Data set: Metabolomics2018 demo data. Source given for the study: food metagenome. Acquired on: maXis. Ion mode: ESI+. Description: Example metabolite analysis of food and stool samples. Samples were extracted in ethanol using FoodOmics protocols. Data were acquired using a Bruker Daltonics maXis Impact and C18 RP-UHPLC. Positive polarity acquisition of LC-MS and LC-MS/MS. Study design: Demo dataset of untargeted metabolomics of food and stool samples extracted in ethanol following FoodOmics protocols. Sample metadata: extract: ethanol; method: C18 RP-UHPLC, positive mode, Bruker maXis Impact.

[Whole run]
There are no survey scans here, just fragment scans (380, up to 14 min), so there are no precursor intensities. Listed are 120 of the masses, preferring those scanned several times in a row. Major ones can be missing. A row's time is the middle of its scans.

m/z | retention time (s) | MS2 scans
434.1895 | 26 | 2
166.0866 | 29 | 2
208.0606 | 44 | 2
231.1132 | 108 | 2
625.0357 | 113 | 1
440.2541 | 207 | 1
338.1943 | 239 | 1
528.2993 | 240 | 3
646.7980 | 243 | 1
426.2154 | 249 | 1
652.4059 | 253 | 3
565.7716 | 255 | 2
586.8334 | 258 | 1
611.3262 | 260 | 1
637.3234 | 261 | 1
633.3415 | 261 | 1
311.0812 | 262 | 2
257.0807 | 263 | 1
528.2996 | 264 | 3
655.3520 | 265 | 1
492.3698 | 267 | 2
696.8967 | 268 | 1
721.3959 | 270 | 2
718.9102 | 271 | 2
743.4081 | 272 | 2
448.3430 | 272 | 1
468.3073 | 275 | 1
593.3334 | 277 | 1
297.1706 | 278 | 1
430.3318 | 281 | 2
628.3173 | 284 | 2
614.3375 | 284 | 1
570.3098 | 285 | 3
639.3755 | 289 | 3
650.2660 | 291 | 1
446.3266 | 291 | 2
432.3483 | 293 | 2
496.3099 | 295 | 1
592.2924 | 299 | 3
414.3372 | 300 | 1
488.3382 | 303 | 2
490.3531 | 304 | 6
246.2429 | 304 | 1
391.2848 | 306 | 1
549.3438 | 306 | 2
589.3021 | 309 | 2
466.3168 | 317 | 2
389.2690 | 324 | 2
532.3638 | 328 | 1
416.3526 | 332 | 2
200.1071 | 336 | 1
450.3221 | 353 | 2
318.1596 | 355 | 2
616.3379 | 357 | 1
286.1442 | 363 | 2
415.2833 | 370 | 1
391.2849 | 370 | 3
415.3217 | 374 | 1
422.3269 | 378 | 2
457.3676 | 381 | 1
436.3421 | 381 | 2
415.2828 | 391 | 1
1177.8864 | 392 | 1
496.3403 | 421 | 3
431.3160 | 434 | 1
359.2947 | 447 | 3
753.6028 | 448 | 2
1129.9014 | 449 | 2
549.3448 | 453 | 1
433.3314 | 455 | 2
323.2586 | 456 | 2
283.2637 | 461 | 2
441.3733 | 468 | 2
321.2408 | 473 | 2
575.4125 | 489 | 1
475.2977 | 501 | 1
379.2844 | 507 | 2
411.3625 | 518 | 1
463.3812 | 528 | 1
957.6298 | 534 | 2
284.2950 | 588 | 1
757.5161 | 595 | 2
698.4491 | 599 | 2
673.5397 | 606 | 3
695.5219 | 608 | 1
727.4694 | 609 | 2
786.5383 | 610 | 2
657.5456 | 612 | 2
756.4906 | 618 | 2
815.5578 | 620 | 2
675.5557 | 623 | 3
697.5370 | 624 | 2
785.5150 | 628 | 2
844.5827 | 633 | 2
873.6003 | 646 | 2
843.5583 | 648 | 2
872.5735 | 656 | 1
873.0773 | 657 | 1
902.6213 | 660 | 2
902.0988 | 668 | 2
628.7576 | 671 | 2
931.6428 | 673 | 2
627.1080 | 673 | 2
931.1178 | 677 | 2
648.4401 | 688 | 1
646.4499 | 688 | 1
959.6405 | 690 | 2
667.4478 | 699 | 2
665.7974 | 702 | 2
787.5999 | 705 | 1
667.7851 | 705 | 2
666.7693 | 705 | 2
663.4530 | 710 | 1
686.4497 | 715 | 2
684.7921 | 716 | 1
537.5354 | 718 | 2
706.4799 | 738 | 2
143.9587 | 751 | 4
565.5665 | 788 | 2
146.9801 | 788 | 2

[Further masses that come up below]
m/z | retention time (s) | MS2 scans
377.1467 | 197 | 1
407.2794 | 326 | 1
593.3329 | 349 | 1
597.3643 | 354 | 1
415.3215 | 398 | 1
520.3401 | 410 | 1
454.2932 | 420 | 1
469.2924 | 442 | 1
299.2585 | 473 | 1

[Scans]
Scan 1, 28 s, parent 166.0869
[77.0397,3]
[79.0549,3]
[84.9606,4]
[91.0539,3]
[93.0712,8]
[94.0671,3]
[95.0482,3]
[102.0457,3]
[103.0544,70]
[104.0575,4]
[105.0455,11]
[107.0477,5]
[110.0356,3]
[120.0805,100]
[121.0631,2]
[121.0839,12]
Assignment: Level 2: Phenylalanine | C9H11NO2 | [M+H]+ | c1cccc(CC(N)C(=O)O)c1 A positional isomer or stereoisomer could give the same spectrum. Belongs to Organic acids and derivatives > Carboxylic acids and derivatives.
Annotated peaks:
m/z 120.0805 C8H10N+ phenylalanine immonium
m/z 103.0544 C8H7+ (CH5NO2 lost)
m/z 91.0539 C7H7+ benzyl/tropylium
m/z 79.0549 C6H7+ (*c1ccccc1)

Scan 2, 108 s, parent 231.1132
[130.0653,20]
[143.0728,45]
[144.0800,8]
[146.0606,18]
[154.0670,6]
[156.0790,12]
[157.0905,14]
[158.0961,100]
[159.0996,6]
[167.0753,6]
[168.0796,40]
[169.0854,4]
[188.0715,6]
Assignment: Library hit: Tetrahydroharman-3-carboxylic acid; C13H14N2O2; [M+H]+; c12ccccc1c1c([nH]2)C(C)NC(C(=O)O)C1. Class: Alkaloids and derivatives / Harmala alkaloids.
Annotated peaks:
m/z 188.0715 C11H10NO2+ (C2H5N lost)
m/z 158.0961 C11H12N+ (C2H3NO2 lost)
m/z 146.0606 C9H8NO+ (C4H7NO lost)
m/z 144.0800 C10H10N+ (C3H5NO2 lost)
m/z 143.0728 C10H9N+•
m/z 130.0653 C9H8N+ indolylmethyl (quinolinium)

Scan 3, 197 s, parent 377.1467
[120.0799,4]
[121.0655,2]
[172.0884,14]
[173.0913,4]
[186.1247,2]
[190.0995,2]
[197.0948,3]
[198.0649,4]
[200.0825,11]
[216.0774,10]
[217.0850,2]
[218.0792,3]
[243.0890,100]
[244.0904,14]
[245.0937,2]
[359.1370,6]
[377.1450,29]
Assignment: Formula C17H20N4O6, ion [M+H]+. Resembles Riboflavin (Cc1cc2nc3c(O)nc(=O)nc-3n(CC(O)C(O)C(O)CO)c2cc1C) but not peak for peak; possibly an isomer. (Organoheterocyclic compounds / Pteridines and derivatives).
Annotated peaks:
m/z 377.1450 C17H21N4O6+ (precursor)
m/z 200.0825 C11H10N3O+
m/z 172.0884 C12H12O+•

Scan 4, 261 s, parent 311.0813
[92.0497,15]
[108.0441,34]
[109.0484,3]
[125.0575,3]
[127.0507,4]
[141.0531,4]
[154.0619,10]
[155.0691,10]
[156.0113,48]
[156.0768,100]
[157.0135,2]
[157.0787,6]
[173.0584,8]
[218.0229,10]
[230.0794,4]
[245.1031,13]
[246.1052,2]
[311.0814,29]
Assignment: Likely Sulfadimethoxine, COc1cc(NS(=O)(=O)c2ccc(N)cc2)nc(OC)n1 (C12H14N4O4S, [M+H]+). Estimated probability 0.79. Likely class: Benzene and substituted derivatives.
Annotated peaks:
m/z 311.0814 C12H15N4O4S+ (precursor)
m/z 245.1031 C12H13N4O2+ (H2O2S lost)
m/z 218.0229 C6H8N3O4S+ (*S(=O)(=O)Nc1cc(OC)nc(OC)n1)
m/z 156.0768 C6H10N3O2+ (*Nc1cc(OC)nc(OC)n1)
m/z 156.0113 C6H6NO2S+ (*S(=O)(=O)c1ccc(N)cc1)
m/z 154.0619 C6H8N3O2+ (*Nc1cc(OC)nc(OC)n1)
m/z 108.0441 C6H6NO+
m/z 92.0497 C6H6N+ (*c1ccc(N)cc1)
Candidates for C12H14N4O4S [M+H]+, with the chance of each:
Sulfadimethoxine, COc1cc(NS(=O)(=O)c2ccc(N)cc2)nc(OC)n1 79%
sulphamoprine, COc1cc(OC)nc(NS(=O)(=O)c2ccc(N)cc2)n1 9%
Sulfadoxine, COc1ncnc(NS(=O)(=O)c2ccc(N)cc2)c1OC 5%
something else 7%

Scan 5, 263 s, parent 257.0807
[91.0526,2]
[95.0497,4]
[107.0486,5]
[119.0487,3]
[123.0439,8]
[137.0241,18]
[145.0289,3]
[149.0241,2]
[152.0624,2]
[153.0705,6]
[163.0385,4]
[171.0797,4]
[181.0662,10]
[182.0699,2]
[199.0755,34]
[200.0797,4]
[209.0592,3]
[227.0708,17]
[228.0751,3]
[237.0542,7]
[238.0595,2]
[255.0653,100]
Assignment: Likely Dihydrodaidzein, O=C1c2ccc(O)cc2OCC1c1ccc(O)cc1 (C15H12O4, [M+H]+).

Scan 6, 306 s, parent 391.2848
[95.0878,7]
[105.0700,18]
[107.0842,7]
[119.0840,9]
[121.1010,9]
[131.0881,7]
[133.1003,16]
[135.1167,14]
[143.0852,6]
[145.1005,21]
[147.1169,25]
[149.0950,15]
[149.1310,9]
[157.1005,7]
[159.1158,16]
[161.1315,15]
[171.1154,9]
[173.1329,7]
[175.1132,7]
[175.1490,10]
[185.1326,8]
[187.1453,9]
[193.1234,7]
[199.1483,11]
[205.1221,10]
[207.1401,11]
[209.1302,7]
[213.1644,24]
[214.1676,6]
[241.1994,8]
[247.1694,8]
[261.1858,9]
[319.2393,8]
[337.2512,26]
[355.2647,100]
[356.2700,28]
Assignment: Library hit: cholic acid; C24H40O5; [M+H-H2O]+; CC(CCC(=O)O)C1CCC2C3C(O)CC4CC(O)CCC4(C)C3CC(O)C12C. The spectrum does not separate it from 3a,4b,7a-trihydroxy-5b-cholanoic acid (CC(CCC(=O)O)C1CCC2C3C(O)CC4C(O)C(O)CCC4(C)C3CCC12C).
Annotated peaks:
m/z 355.2647 C24H35O2+ (2 H2O lost)
m/z 261.1858 C17H25O2+
m/z 247.1694 C16H23O2+
m/z 213.1644 C16H21+
m/z 205.1221 C13H17O2+
m/z 199.1483 C15H19+
m/z 193.1234 C12H17O2+
m/z 185.1326 C14H17+
m/z 175.1490 C13H19+
m/z 173.1329 C13H17+
m/z 157.1005 C12H13+
m/z 147.1169 C11H15+
m/z 145.1005 C11H13+
m/z 135.1167 C10H15+
m/z 121.1010 C9H13+
m/z 105.0700 C8H9+

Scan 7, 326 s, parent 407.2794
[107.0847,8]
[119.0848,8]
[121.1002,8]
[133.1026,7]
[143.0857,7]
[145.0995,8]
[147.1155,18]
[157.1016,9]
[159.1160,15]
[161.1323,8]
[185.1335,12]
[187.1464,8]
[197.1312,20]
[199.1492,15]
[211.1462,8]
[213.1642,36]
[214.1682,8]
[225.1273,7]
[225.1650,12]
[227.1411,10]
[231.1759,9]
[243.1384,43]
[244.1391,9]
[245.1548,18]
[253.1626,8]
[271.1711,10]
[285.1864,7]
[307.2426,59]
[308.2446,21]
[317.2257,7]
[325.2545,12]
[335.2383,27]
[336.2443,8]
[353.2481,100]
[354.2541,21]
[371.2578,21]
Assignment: Neutral formula C24H38O5 ([M+H]+); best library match 3-alpha-7-beta-12-keto, SMILES CC(CCC(=O)O)C1CCC2C3C(O)CC4CC(O)CCC4(C)C3CC(=O)C12C. A positional isomer or stereoisomer could give the same spectrum.
Annotated peaks:
m/z 371.2578 C24H35O3+ (2 H2O lost)
m/z 353.2481 C24H33O2+ (3 H2O lost)
m/z 335.2383 C24H31O+
m/z 317.2257 C24H29+
m/z 307.2426 C23H31+
m/z 245.1548 C16H21O2+
m/z 213.1642 C16H21+
m/z 199.1492 C15H19+
m/z 185.1335 C14H17+
m/z 161.1323 C12H17+
m/z 157.1016 C12H13+
m/z 143.0857 C11H11+
m/z 119.0848 C9H11+
m/z 107.0847 C8H11+

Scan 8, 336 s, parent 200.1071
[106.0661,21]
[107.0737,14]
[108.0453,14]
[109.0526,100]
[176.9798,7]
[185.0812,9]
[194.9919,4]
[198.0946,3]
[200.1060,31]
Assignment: [M+H]+ of C13H13NO; a weak lead is 3-(4-methylanilino)phenol, Cc1ccc(Nc2cccc(O)c2)cc1 or something close to it. Estimated probability 0.50. Likely class: Benzene and substituted derivatives.
Annotated peaks:
m/z 200.1060 C13H14NO+ (precursor)
m/z 109.0526 C6H7NO+•
m/z 108.0453 C6H6NO+ (C7H8 lost)
m/z 107.0737 C7H9N+•
m/z 106.0661 C7H8N+ (C6H6O lost)

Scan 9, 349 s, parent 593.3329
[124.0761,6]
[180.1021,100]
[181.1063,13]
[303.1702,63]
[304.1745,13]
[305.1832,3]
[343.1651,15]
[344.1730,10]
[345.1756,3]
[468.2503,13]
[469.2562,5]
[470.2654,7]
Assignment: Tentatively Urobilinogen, CCC1=C(C)C(Cc2[nH]c(Cc3[nH]c(CC4NC(=O)C(C)=C4CC)c(C)c3CCC(=O)O)c(CCC(=O)O)c2C)NC1=O (C33H44N4O6, [M+H]+). Estimated probability 0.65. Likely class: Tetrapyrroles and derivatives.
Annotated peaks:
m/z 470.2654 C26H36N3O5+
m/z 468.2503 C26H34N3O5+
m/z 343.1651 C19H23N2O4+
m/z 303.1702 C17H23N2O3+
m/z 180.1021 C10H14NO2+
m/z 124.0761 C7H10NO+
Candidates for C33H44N4O6 [M+H]+, with the chance of each:
Urobilinogen, CCC1=C(C)C(Cc2[nH]c(Cc3[nH]c(CC4NC(=O)C(C)=C4CC)c(C)c3CCC(=O)O)c(CCC(=O)O)c2C)NC1=O 65%
CCC1=C(C)C(Cc2[nH]c(Cc3[nH]c(CC4NC(=O)C(CC)=C4C)c(C)c3CCC(=O)O)c(CCC(=O)O)c2C)NC1=O 6%
something else 29%

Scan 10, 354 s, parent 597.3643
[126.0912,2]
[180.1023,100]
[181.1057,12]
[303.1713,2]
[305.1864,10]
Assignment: Likely Stercobilinogen, CCC1C(=O)NC(Cc2[nH]c(Cc3[nH]c(CC4NC(=O)C(C)C4CC)c(C)c3CCC(=O)O)c(CCC(=O)O)c2C)C1C (C33H48N4O6, [M+H]+). Estimated probability 0.72.
Annotated peaks:
m/z 305.1864 C17H25N2O3+
m/z 180.1023 C10H14NO2+
Candidates for C33H48N4O6 [M+H]+, with the chance of each:
Stercobilinogen, CCC1C(=O)NC(Cc2[nH]c(Cc3[nH]c(CC4NC(=O)C(C)C4CC)c(C)c3CCC(=O)O)c(CCC(=O)O)c2C)C1C 72%
something else 28%

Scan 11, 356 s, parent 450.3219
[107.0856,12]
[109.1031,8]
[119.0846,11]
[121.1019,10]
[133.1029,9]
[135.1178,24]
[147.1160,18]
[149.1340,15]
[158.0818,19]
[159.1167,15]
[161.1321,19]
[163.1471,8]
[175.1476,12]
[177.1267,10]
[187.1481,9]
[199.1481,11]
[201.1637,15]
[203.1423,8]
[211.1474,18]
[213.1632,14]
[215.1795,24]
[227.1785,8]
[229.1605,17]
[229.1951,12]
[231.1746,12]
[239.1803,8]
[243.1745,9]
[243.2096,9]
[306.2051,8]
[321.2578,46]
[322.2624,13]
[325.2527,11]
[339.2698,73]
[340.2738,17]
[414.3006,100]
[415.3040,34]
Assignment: Neutral formula C26H43NO5 ([M+H]+); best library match glycodeoxycholic acid, SMILES CC(CCC(=O)NCC(=O)O)C1CCC2C3CCC4CC(O)CCC4(C)C3CC(O)C12C. (Lipids and lipid-like molecules / Steroids and steroid derivatives).
Annotated peaks:
m/z 414.3006 C26H40NO3+ (2 H2O lost)
m/z 339.2698 C24H35O+
m/z 321.2578 C24H33+
m/z 243.1745 C17H23O+
m/z 239.1803 C18H23+
m/z 231.1746 C16H23O+
m/z 229.1951 C17H25+
m/z 215.1795 C16H23+
m/z 213.1632 C16H21+
m/z 201.1637 C15H21+
m/z 199.1481 C15H19+
m/z 187.1481 C14H19+
m/z 177.1267 C12H17O+
m/z 175.1476 C13H19+
m/z 161.1321 C12H17+
m/z 159.1167 C12H15+
m/z 158.0818 C7H12NO3+ (*C(C)CCC(=O)NCC(=O)O)
m/z 135.1178 C10H15+
m/z 121.1019 C9H13+
m/z 107.0856 C8H11+

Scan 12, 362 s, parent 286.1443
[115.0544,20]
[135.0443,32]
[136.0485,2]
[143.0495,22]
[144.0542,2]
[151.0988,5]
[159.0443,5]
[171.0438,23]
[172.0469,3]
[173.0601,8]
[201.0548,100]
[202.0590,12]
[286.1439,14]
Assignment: Neutral formula C17H19NO3 ([M+H]+); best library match Piperine, SMILES O=C(C=CC=Cc1ccc2c(c1)OCO2)N1CCCCC1.
Annotated peaks:
m/z 286.1439 C17H20NO3+ (precursor)
m/z 201.0548 C12H9O3+ (*C(=O)C=CC=Cc1ccc2c(c1)OCO2)
m/z 173.0601 C11H9O2+ (*C=CC=Cc1ccc2c(c1)OCO2)
m/z 171.0438 C11H7O2+
m/z 159.0443 C10H7O2+
m/z 143.0495 C10H7O+
m/z 135.0443 C8H7O2+
m/z 115.0544 C9H7+

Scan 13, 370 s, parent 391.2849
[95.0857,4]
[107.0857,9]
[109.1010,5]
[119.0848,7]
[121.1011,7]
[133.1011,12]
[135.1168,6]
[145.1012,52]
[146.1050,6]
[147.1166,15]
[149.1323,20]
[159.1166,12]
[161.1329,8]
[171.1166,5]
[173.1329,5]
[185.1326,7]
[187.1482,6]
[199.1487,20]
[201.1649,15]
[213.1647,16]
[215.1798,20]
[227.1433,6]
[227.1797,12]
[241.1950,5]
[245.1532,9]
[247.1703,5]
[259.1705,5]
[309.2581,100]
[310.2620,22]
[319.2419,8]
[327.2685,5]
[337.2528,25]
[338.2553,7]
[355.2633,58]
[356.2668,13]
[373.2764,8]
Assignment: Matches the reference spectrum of 12-Ketolithocholic acid. Formula C24H38O4, ion [M+H]+, structure CC(CCC(=O)O)C1CCC2C3CCC4CC(O)CCC4(C)C3CC(=O)C12C.
Annotated peaks:
m/z 355.2633 C24H35O2+ (2 H2O lost)
m/z 337.2528 C24H33O+ (3 H2O lost)
m/z 327.2685 C23H35O+ (CH2O2 + H2O lost)
m/z 319.2419 C24H31+
m/z 309.2581 C23H33+
m/z 259.1705 C17H23O2+
m/z 245.1532 C16H21O2+
m/z 241.1950 C18H25+
m/z 227.1797 C17H23+
m/z 215.1798 C16H23+
m/z 213.1647 C16H21+
m/z 201.1649 C15H21+
m/z 199.1487 C15H19+
m/z 187.1482 C14H19+
m/z 185.1326 C14H17+
m/z 173.1329 C13H17+
m/z 171.1166 C13H15+
m/z 161.1329 C12H17+
m/z 159.1166 C12H15+
m/z 149.1323 C11H17+
m/z 147.1166 C11H15+
m/z 145.1012 C11H13+
m/z 135.1168 C10H15+
m/z 133.1011 C10H13+
m/z 121.1011 C9H13+
m/z 119.0848 C9H11+
m/z 109.1010 C8H13+
m/z 107.0857 C8H11+
m/z 95.0857 C7H11+

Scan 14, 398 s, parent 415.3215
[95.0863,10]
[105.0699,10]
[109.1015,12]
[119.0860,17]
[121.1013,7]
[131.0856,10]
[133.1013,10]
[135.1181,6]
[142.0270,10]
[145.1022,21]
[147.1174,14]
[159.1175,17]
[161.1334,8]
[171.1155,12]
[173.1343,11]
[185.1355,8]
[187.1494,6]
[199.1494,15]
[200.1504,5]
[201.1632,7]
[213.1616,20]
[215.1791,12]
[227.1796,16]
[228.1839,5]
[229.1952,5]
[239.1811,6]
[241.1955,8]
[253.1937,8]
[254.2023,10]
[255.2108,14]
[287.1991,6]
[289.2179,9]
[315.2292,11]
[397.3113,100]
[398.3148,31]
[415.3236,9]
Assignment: Neutral formula C27H46O5 ([M+H-2H2O]+); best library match trihydroxycholestanoic acid, SMILES CC(CCCC(C)C1CCC2C3C(O)CC4CC(O)CCC4(C)C3CC(O)C12C)C(=O)O. A positional isomer or stereoisomer could give the same spectrum. (Lipids and lipid-like molecules > Steroids and steroid derivatives).
Annotated peaks:
m/z 415.3236 C27H43O3+ (precursor)
m/z 397.3113 C27H41O2+ (H2O lost)
m/z 255.2108 C19H27+
m/z 254.2023 C19H26+•
m/z 241.1955 C18H25+
m/z 229.1952 C17H25+
m/z 227.1796 C17H23+
m/z 215.1791 C16H23+
m/z 201.1632 C15H21+
m/z 199.1494 C15H19+
m/z 161.1334 C12H17+
m/z 159.1175 C12H15+
m/z 147.1174 C11H15+
m/z 145.1022 C11H13+
m/z 133.1013 C10H13+
m/z 131.0856 C10H11+
m/z 121.1013 C9H13+
m/z 119.0860 C9H11+
m/z 109.1015 C8H13+
m/z 105.0699 C8H9+
m/z 95.0863 C7H11+

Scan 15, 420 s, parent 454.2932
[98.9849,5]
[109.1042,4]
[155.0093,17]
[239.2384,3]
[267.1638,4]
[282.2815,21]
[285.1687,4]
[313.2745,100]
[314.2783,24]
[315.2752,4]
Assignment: Level 3: LPE 16:0 | C21H44NO7P | [M+H]+.
Annotated peaks:
m/z 313.2745 C19H37O3+
m/z 98.9849 H4O4P+

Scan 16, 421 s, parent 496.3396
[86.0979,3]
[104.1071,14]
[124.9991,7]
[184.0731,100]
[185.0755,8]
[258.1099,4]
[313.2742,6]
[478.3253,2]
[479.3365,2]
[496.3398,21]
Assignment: [M+H]+ of LPC 16:0, C24H50NO7P (rule-based lipid annotation). Branching and the place of the chain on the backbone are not determined.
Annotated peaks:
m/z 496.3398 C24H51NO7P+ (precursor)
m/z 313.2742 C19H37O3+
m/z 258.1099 C8H21NO6P+
m/z 184.0731 C5H15NO4P+
m/z 124.9991 C2H6O4P+
m/z 104.1071 C5H14NO+

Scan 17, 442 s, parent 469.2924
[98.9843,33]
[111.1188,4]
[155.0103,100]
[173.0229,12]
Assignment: Tentatively the lipid LPG O-16:1 (C22H45O8P, [M+H]+). Estimated probability 0.69.
Annotated peaks:
m/z 155.0103 C3H8O5P+
m/z 98.9843 H4O4P+

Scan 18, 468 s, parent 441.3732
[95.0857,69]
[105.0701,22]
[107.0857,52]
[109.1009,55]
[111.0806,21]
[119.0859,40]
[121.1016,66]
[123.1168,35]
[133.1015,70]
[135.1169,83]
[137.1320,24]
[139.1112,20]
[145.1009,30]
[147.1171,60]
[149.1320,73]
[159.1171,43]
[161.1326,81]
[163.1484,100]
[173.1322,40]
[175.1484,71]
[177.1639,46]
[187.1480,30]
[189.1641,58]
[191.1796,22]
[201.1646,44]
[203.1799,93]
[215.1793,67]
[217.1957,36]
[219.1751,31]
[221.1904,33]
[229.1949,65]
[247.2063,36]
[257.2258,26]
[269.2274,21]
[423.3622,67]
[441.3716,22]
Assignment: Putatively Soyaspongenol C (C30H48O2, [M+H]+): CC1(C)C=CC2(C)CCC3(C)C(=CCC4C5(C)CCC(O)C(C)(CO)C5CCC43C)C2C1 No standard was run, so an isomer is possible. Compound class: Lipids and lipid-like molecules / Prenol lipids.
Annotated peaks:
m/z 441.3716 C30H49O2+ (precursor)
m/z 423.3622 C30H47O+ (H2O lost)
m/z 269.2274 C20H29+
m/z 257.2258 C19H29+
m/z 247.2063 C17H27O+
m/z 229.1949 C17H25+
m/z 221.1904 C15H25O+
m/z 219.1751 C15H23O+
m/z 217.1957 C16H25+
m/z 215.1793 C16H23+
m/z 203.1799 C15H23+
m/z 201.1646 C15H21+
m/z 191.1796 C14H23+
m/z 189.1641 C14H21+
m/z 187.1480 C14H19+
m/z 177.1639 C13H21+
m/z 175.1484 C13H19+
m/z 173.1322 C13H17+
m/z 163.1484 C12H19+
m/z 161.1326 C12H17+
m/z 159.1171 C12H15+
m/z 149.1320 C11H17+
m/z 147.1171 C11H15+
m/z 145.1009 C11H13+
m/z 137.1320 C10H17+
m/z 135.1169 C10H15+
m/z 133.1015 C10H13+
m/z 123.1168 C9H15+
m/z 121.1016 C9H13+
m/z 119.0859 C9H11+
m/z 111.0806 C7H11O+
m/z 109.1009 C8H13+
m/z 107.0857 C8H11+
m/z 105.0701 C8H9+
m/z 95.0857 C7H11+

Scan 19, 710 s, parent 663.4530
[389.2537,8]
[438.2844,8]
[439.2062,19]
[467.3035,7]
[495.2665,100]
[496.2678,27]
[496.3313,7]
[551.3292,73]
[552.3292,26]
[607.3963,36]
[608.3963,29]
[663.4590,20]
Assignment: [M+H]+, C42H63O4P, C(C)(C)(C)c1cc(C(C)(C)C)ccc1OP(=O)(Oc1ccc(C(C)(C)C)cc1C(C)(C)C)Oc1ccc(C(C)(C)C)cc1C(C)(C)C, Tris(2,4-di-tert-butylphenyl)phosphate [level 2].
Annotated peaks:
m/z 663.4590 C42H64O4P+ (precursor)
m/z 551.3292 C34H48O4P+
m/z 495.2665 C30H40O4P+

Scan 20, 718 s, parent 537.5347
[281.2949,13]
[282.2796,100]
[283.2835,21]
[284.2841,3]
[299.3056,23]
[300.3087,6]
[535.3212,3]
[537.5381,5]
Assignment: [M+H]+ of C34H68N2O2; a weak lead is N-[2-(hexadecanoylamino)ethyl]hexadecanamide, CCCCCCCCCCCCCCCC(=O)NCCNC(=O)CCCCCCCCCCCCCCC or something close to it. Estimated probability 0.68. Likely class: Fatty Acyls.
Annotated peaks:
m/z 537.5381 C34H69N2O2+ (precursor)
m/z 299.3056 C18H39N2O+
m/z 282.2796 C18H36NO+
m/z 281.2949 C18H37N2+

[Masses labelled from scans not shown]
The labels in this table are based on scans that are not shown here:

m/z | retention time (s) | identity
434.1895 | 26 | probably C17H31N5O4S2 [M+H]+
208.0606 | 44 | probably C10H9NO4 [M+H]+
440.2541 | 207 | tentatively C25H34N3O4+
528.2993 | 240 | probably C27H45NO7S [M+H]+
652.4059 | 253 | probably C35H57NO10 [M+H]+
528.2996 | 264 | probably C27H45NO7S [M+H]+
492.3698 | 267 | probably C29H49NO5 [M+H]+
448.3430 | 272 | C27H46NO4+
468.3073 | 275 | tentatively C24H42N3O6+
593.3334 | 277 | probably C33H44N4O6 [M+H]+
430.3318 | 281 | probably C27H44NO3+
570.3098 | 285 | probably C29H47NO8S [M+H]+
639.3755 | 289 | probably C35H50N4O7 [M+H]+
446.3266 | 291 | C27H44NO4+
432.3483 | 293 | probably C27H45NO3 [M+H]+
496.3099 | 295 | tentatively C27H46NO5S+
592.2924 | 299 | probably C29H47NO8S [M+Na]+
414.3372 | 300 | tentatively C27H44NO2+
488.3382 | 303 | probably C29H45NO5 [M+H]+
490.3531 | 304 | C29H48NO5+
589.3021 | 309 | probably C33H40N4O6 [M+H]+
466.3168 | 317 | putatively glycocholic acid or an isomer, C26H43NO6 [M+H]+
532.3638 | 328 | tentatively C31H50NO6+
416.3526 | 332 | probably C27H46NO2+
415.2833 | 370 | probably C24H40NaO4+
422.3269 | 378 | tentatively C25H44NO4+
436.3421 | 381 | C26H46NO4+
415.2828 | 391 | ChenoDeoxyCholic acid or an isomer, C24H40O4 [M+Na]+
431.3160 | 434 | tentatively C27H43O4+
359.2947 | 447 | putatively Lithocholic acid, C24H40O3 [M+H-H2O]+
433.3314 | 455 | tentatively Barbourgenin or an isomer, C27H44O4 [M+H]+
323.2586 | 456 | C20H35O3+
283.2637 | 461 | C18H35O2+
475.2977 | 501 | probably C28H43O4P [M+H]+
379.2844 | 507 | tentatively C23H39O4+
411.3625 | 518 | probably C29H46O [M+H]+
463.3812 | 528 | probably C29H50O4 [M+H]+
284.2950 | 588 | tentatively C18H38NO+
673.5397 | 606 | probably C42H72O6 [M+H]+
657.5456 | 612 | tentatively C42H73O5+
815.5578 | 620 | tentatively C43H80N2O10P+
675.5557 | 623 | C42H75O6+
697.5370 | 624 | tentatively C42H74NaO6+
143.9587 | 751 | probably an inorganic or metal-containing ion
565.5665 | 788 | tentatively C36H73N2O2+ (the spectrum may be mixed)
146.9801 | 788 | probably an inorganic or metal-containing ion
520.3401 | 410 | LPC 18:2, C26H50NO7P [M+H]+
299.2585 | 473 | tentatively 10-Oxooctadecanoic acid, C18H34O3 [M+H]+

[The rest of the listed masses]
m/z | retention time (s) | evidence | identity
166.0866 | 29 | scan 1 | putatively Phenylalanine, C9H11NO2 [M+H]+
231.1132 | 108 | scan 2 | putatively Tetrahydroharman-3-carboxylic acid, C13H14N2O2 [M+H]+
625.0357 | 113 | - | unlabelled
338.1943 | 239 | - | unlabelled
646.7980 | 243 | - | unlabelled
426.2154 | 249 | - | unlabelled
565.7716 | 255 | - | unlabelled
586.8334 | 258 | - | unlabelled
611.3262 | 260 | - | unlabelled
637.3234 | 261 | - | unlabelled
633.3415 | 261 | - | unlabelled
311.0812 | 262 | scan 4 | likely Sulfadimethoxine, C12H14N4O4S [M+H]+, often an added standard
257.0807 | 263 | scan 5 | likely Dihydrodaidzein, C15H12O4 [M+H]+
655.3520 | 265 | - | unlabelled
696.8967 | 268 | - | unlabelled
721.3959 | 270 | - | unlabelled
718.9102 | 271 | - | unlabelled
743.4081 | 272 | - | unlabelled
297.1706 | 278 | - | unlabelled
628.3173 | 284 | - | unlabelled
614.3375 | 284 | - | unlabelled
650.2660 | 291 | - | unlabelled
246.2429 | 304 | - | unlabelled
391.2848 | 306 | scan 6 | putatively cholic acid or an isomer, C24H40O5 [M+H-H2O]+
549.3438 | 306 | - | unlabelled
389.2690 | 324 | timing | probably [M+H-H2O]+ of the molecule that gives 407.2794 (putatively 3-alpha-7-beta-12-keto)
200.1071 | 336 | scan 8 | tentatively 3-(4-methylanilino)phenol or an isomer, C13H13NO [M+H]+
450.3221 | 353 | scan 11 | putatively glycodeoxycholic acid, C26H43NO5 [M+H]+
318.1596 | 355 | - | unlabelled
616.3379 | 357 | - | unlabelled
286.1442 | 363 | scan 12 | putatively Piperine, C17H19NO3 [M+H]+
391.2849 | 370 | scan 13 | putatively 12-Ketolithocholic acid, C24H38O4 [M+H]+
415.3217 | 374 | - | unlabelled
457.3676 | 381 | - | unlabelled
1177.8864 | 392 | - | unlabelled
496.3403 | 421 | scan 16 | LPC 16:0, C24H50NO7P [M+H]+
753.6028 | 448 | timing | probably [2M+H]+ of the molecule that gives 359.2947 (putatively Lithocholic acid)
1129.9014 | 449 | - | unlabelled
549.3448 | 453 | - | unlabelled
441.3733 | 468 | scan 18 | putatively Soyaspongenol C, C30H48O2 [M+H]+
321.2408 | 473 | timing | probably [M+Na]+ of the molecule that gives 299.2585 (tentatively 10-Oxooctadecanoic acid)
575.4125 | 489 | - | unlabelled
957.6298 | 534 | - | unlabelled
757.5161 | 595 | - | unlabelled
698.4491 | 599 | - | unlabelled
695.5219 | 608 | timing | probably [M+Na]+ of the molecule that gives 673.5397 (C42H72O6)
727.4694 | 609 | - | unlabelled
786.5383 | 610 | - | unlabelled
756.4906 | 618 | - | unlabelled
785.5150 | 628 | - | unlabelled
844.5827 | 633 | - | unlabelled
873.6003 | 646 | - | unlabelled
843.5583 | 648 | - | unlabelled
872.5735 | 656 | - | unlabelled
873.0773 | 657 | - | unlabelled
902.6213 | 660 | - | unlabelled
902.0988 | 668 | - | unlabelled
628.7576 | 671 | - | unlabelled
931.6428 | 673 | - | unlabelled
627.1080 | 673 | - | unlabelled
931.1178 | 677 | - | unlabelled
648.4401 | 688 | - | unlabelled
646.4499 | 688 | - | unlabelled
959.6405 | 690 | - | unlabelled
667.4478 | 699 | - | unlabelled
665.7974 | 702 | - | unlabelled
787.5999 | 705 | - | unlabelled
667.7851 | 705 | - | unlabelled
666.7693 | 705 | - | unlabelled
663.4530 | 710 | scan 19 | putatively Tris(2,4-di-tert-butylphenyl)phosphate, C42H63O4P [M+H]+, usually a lab contaminant
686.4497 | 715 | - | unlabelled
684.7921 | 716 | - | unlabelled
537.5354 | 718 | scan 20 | tentatively N-[2-(hexadecanoylamino)ethyl]hexadecanamide or an isomer, C34H68N2O2 [M+H]+, usually a lab contaminant
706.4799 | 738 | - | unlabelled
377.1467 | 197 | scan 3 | tentatively Riboflavin or an isomer, C17H20N4O6 [M+H]+
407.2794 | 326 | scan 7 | putatively 3-alpha-7-beta-12-keto, C24H38O5 [M+H]+
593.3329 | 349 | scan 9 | tentatively Urobilinogen, C33H44N4O6 [M+H]+
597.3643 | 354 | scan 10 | likely Stercobilinogen, C33H48N4O6 [M+H]+
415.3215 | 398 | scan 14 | putatively trihydroxycholestanoic acid, C27H46O5 [M+H-2H2O]+
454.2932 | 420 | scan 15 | LPE 16:0, C21H44NO7P [M+H]+
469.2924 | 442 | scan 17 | tentatively LPG O-16:1, C22H45O8P [M+H]+

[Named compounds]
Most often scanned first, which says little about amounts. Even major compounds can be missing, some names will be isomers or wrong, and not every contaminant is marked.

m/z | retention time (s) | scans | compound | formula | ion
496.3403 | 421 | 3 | LPC 16:0 | C24H50NO7P | [M+H]+
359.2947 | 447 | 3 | putatively Lithocholic acid | C24H40O3 | [M+H-H2O]+
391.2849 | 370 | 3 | putatively 12-Ketolithocholic acid | C24H38O4 | [M+H]+
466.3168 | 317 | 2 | putatively glycocholic acid or an isomer | C26H43NO6 | [M+H]+
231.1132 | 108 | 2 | putatively Tetrahydroharman-3-carboxylic acid | C13H14N2O2 | [M+H]+
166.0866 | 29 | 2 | putatively Phenylalanine | C9H11NO2 | [M+H]+
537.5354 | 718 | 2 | tentatively N-[2-(hexadecanoylamino)ethyl]hexadecanamide or an isomer, usually a lab contaminant | C34H68N2O2 | [M+H]+
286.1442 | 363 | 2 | putatively Piperine | C17H19NO3 | [M+H]+
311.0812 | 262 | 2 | likely Sulfadimethoxine, often an added standard | C12H14N4O4S | [M+H]+
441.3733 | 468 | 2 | putatively Soyaspongenol C | C30H48O2 | [M+H]+
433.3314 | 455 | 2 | tentatively Barbourgenin or an isomer | C27H44O4 | [M+H]+
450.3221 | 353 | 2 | putatively glycodeoxycholic acid | C26H43NO5 | [M+H]+
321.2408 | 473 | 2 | tentatively 10-Oxooctadecanoic acid | C18H34O3 | probably [M+Na]+
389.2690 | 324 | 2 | putatively 3-alpha-7-beta-12-keto | C24H38O5 | probably [M+H-H2O]+
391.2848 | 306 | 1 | putatively cholic acid or an isomer | C24H40O5 | [M+H-H2O]+
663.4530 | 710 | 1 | putatively Tris(2,4-di-tert-butylphenyl)phosphate, usually a lab contaminant | C42H63O4P | [M+H]+
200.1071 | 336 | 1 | tentatively 3-(4-methylanilino)phenol or an isomer | C13H13NO | [M+H]+
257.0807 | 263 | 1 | likely Dihydrodaidzein | C15H12O4 | [M+H]+
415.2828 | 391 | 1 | ChenoDeoxyCholic acid or an isomer | C24H40O4 | [M+Na]+
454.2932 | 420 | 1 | LPE 16:0 | C21H44NO7P | [M+H]+
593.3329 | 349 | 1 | tentatively Urobilinogen | C33H44N4O6 | [M+H]+
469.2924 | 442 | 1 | tentatively LPG O-16:1 | C22H45O8P | [M+H]+
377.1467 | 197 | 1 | tentatively Riboflavin or an isomer | C17H20N4O6 | [M+H]+
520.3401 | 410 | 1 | LPC 18:2 | C26H50NO7P | [M+H]+
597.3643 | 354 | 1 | likely Stercobilinogen | C33H48N4O6 | [M+H]+
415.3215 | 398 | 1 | putatively trihydroxycholestanoic acid | C27H46O5 | [M+H-2H2O]+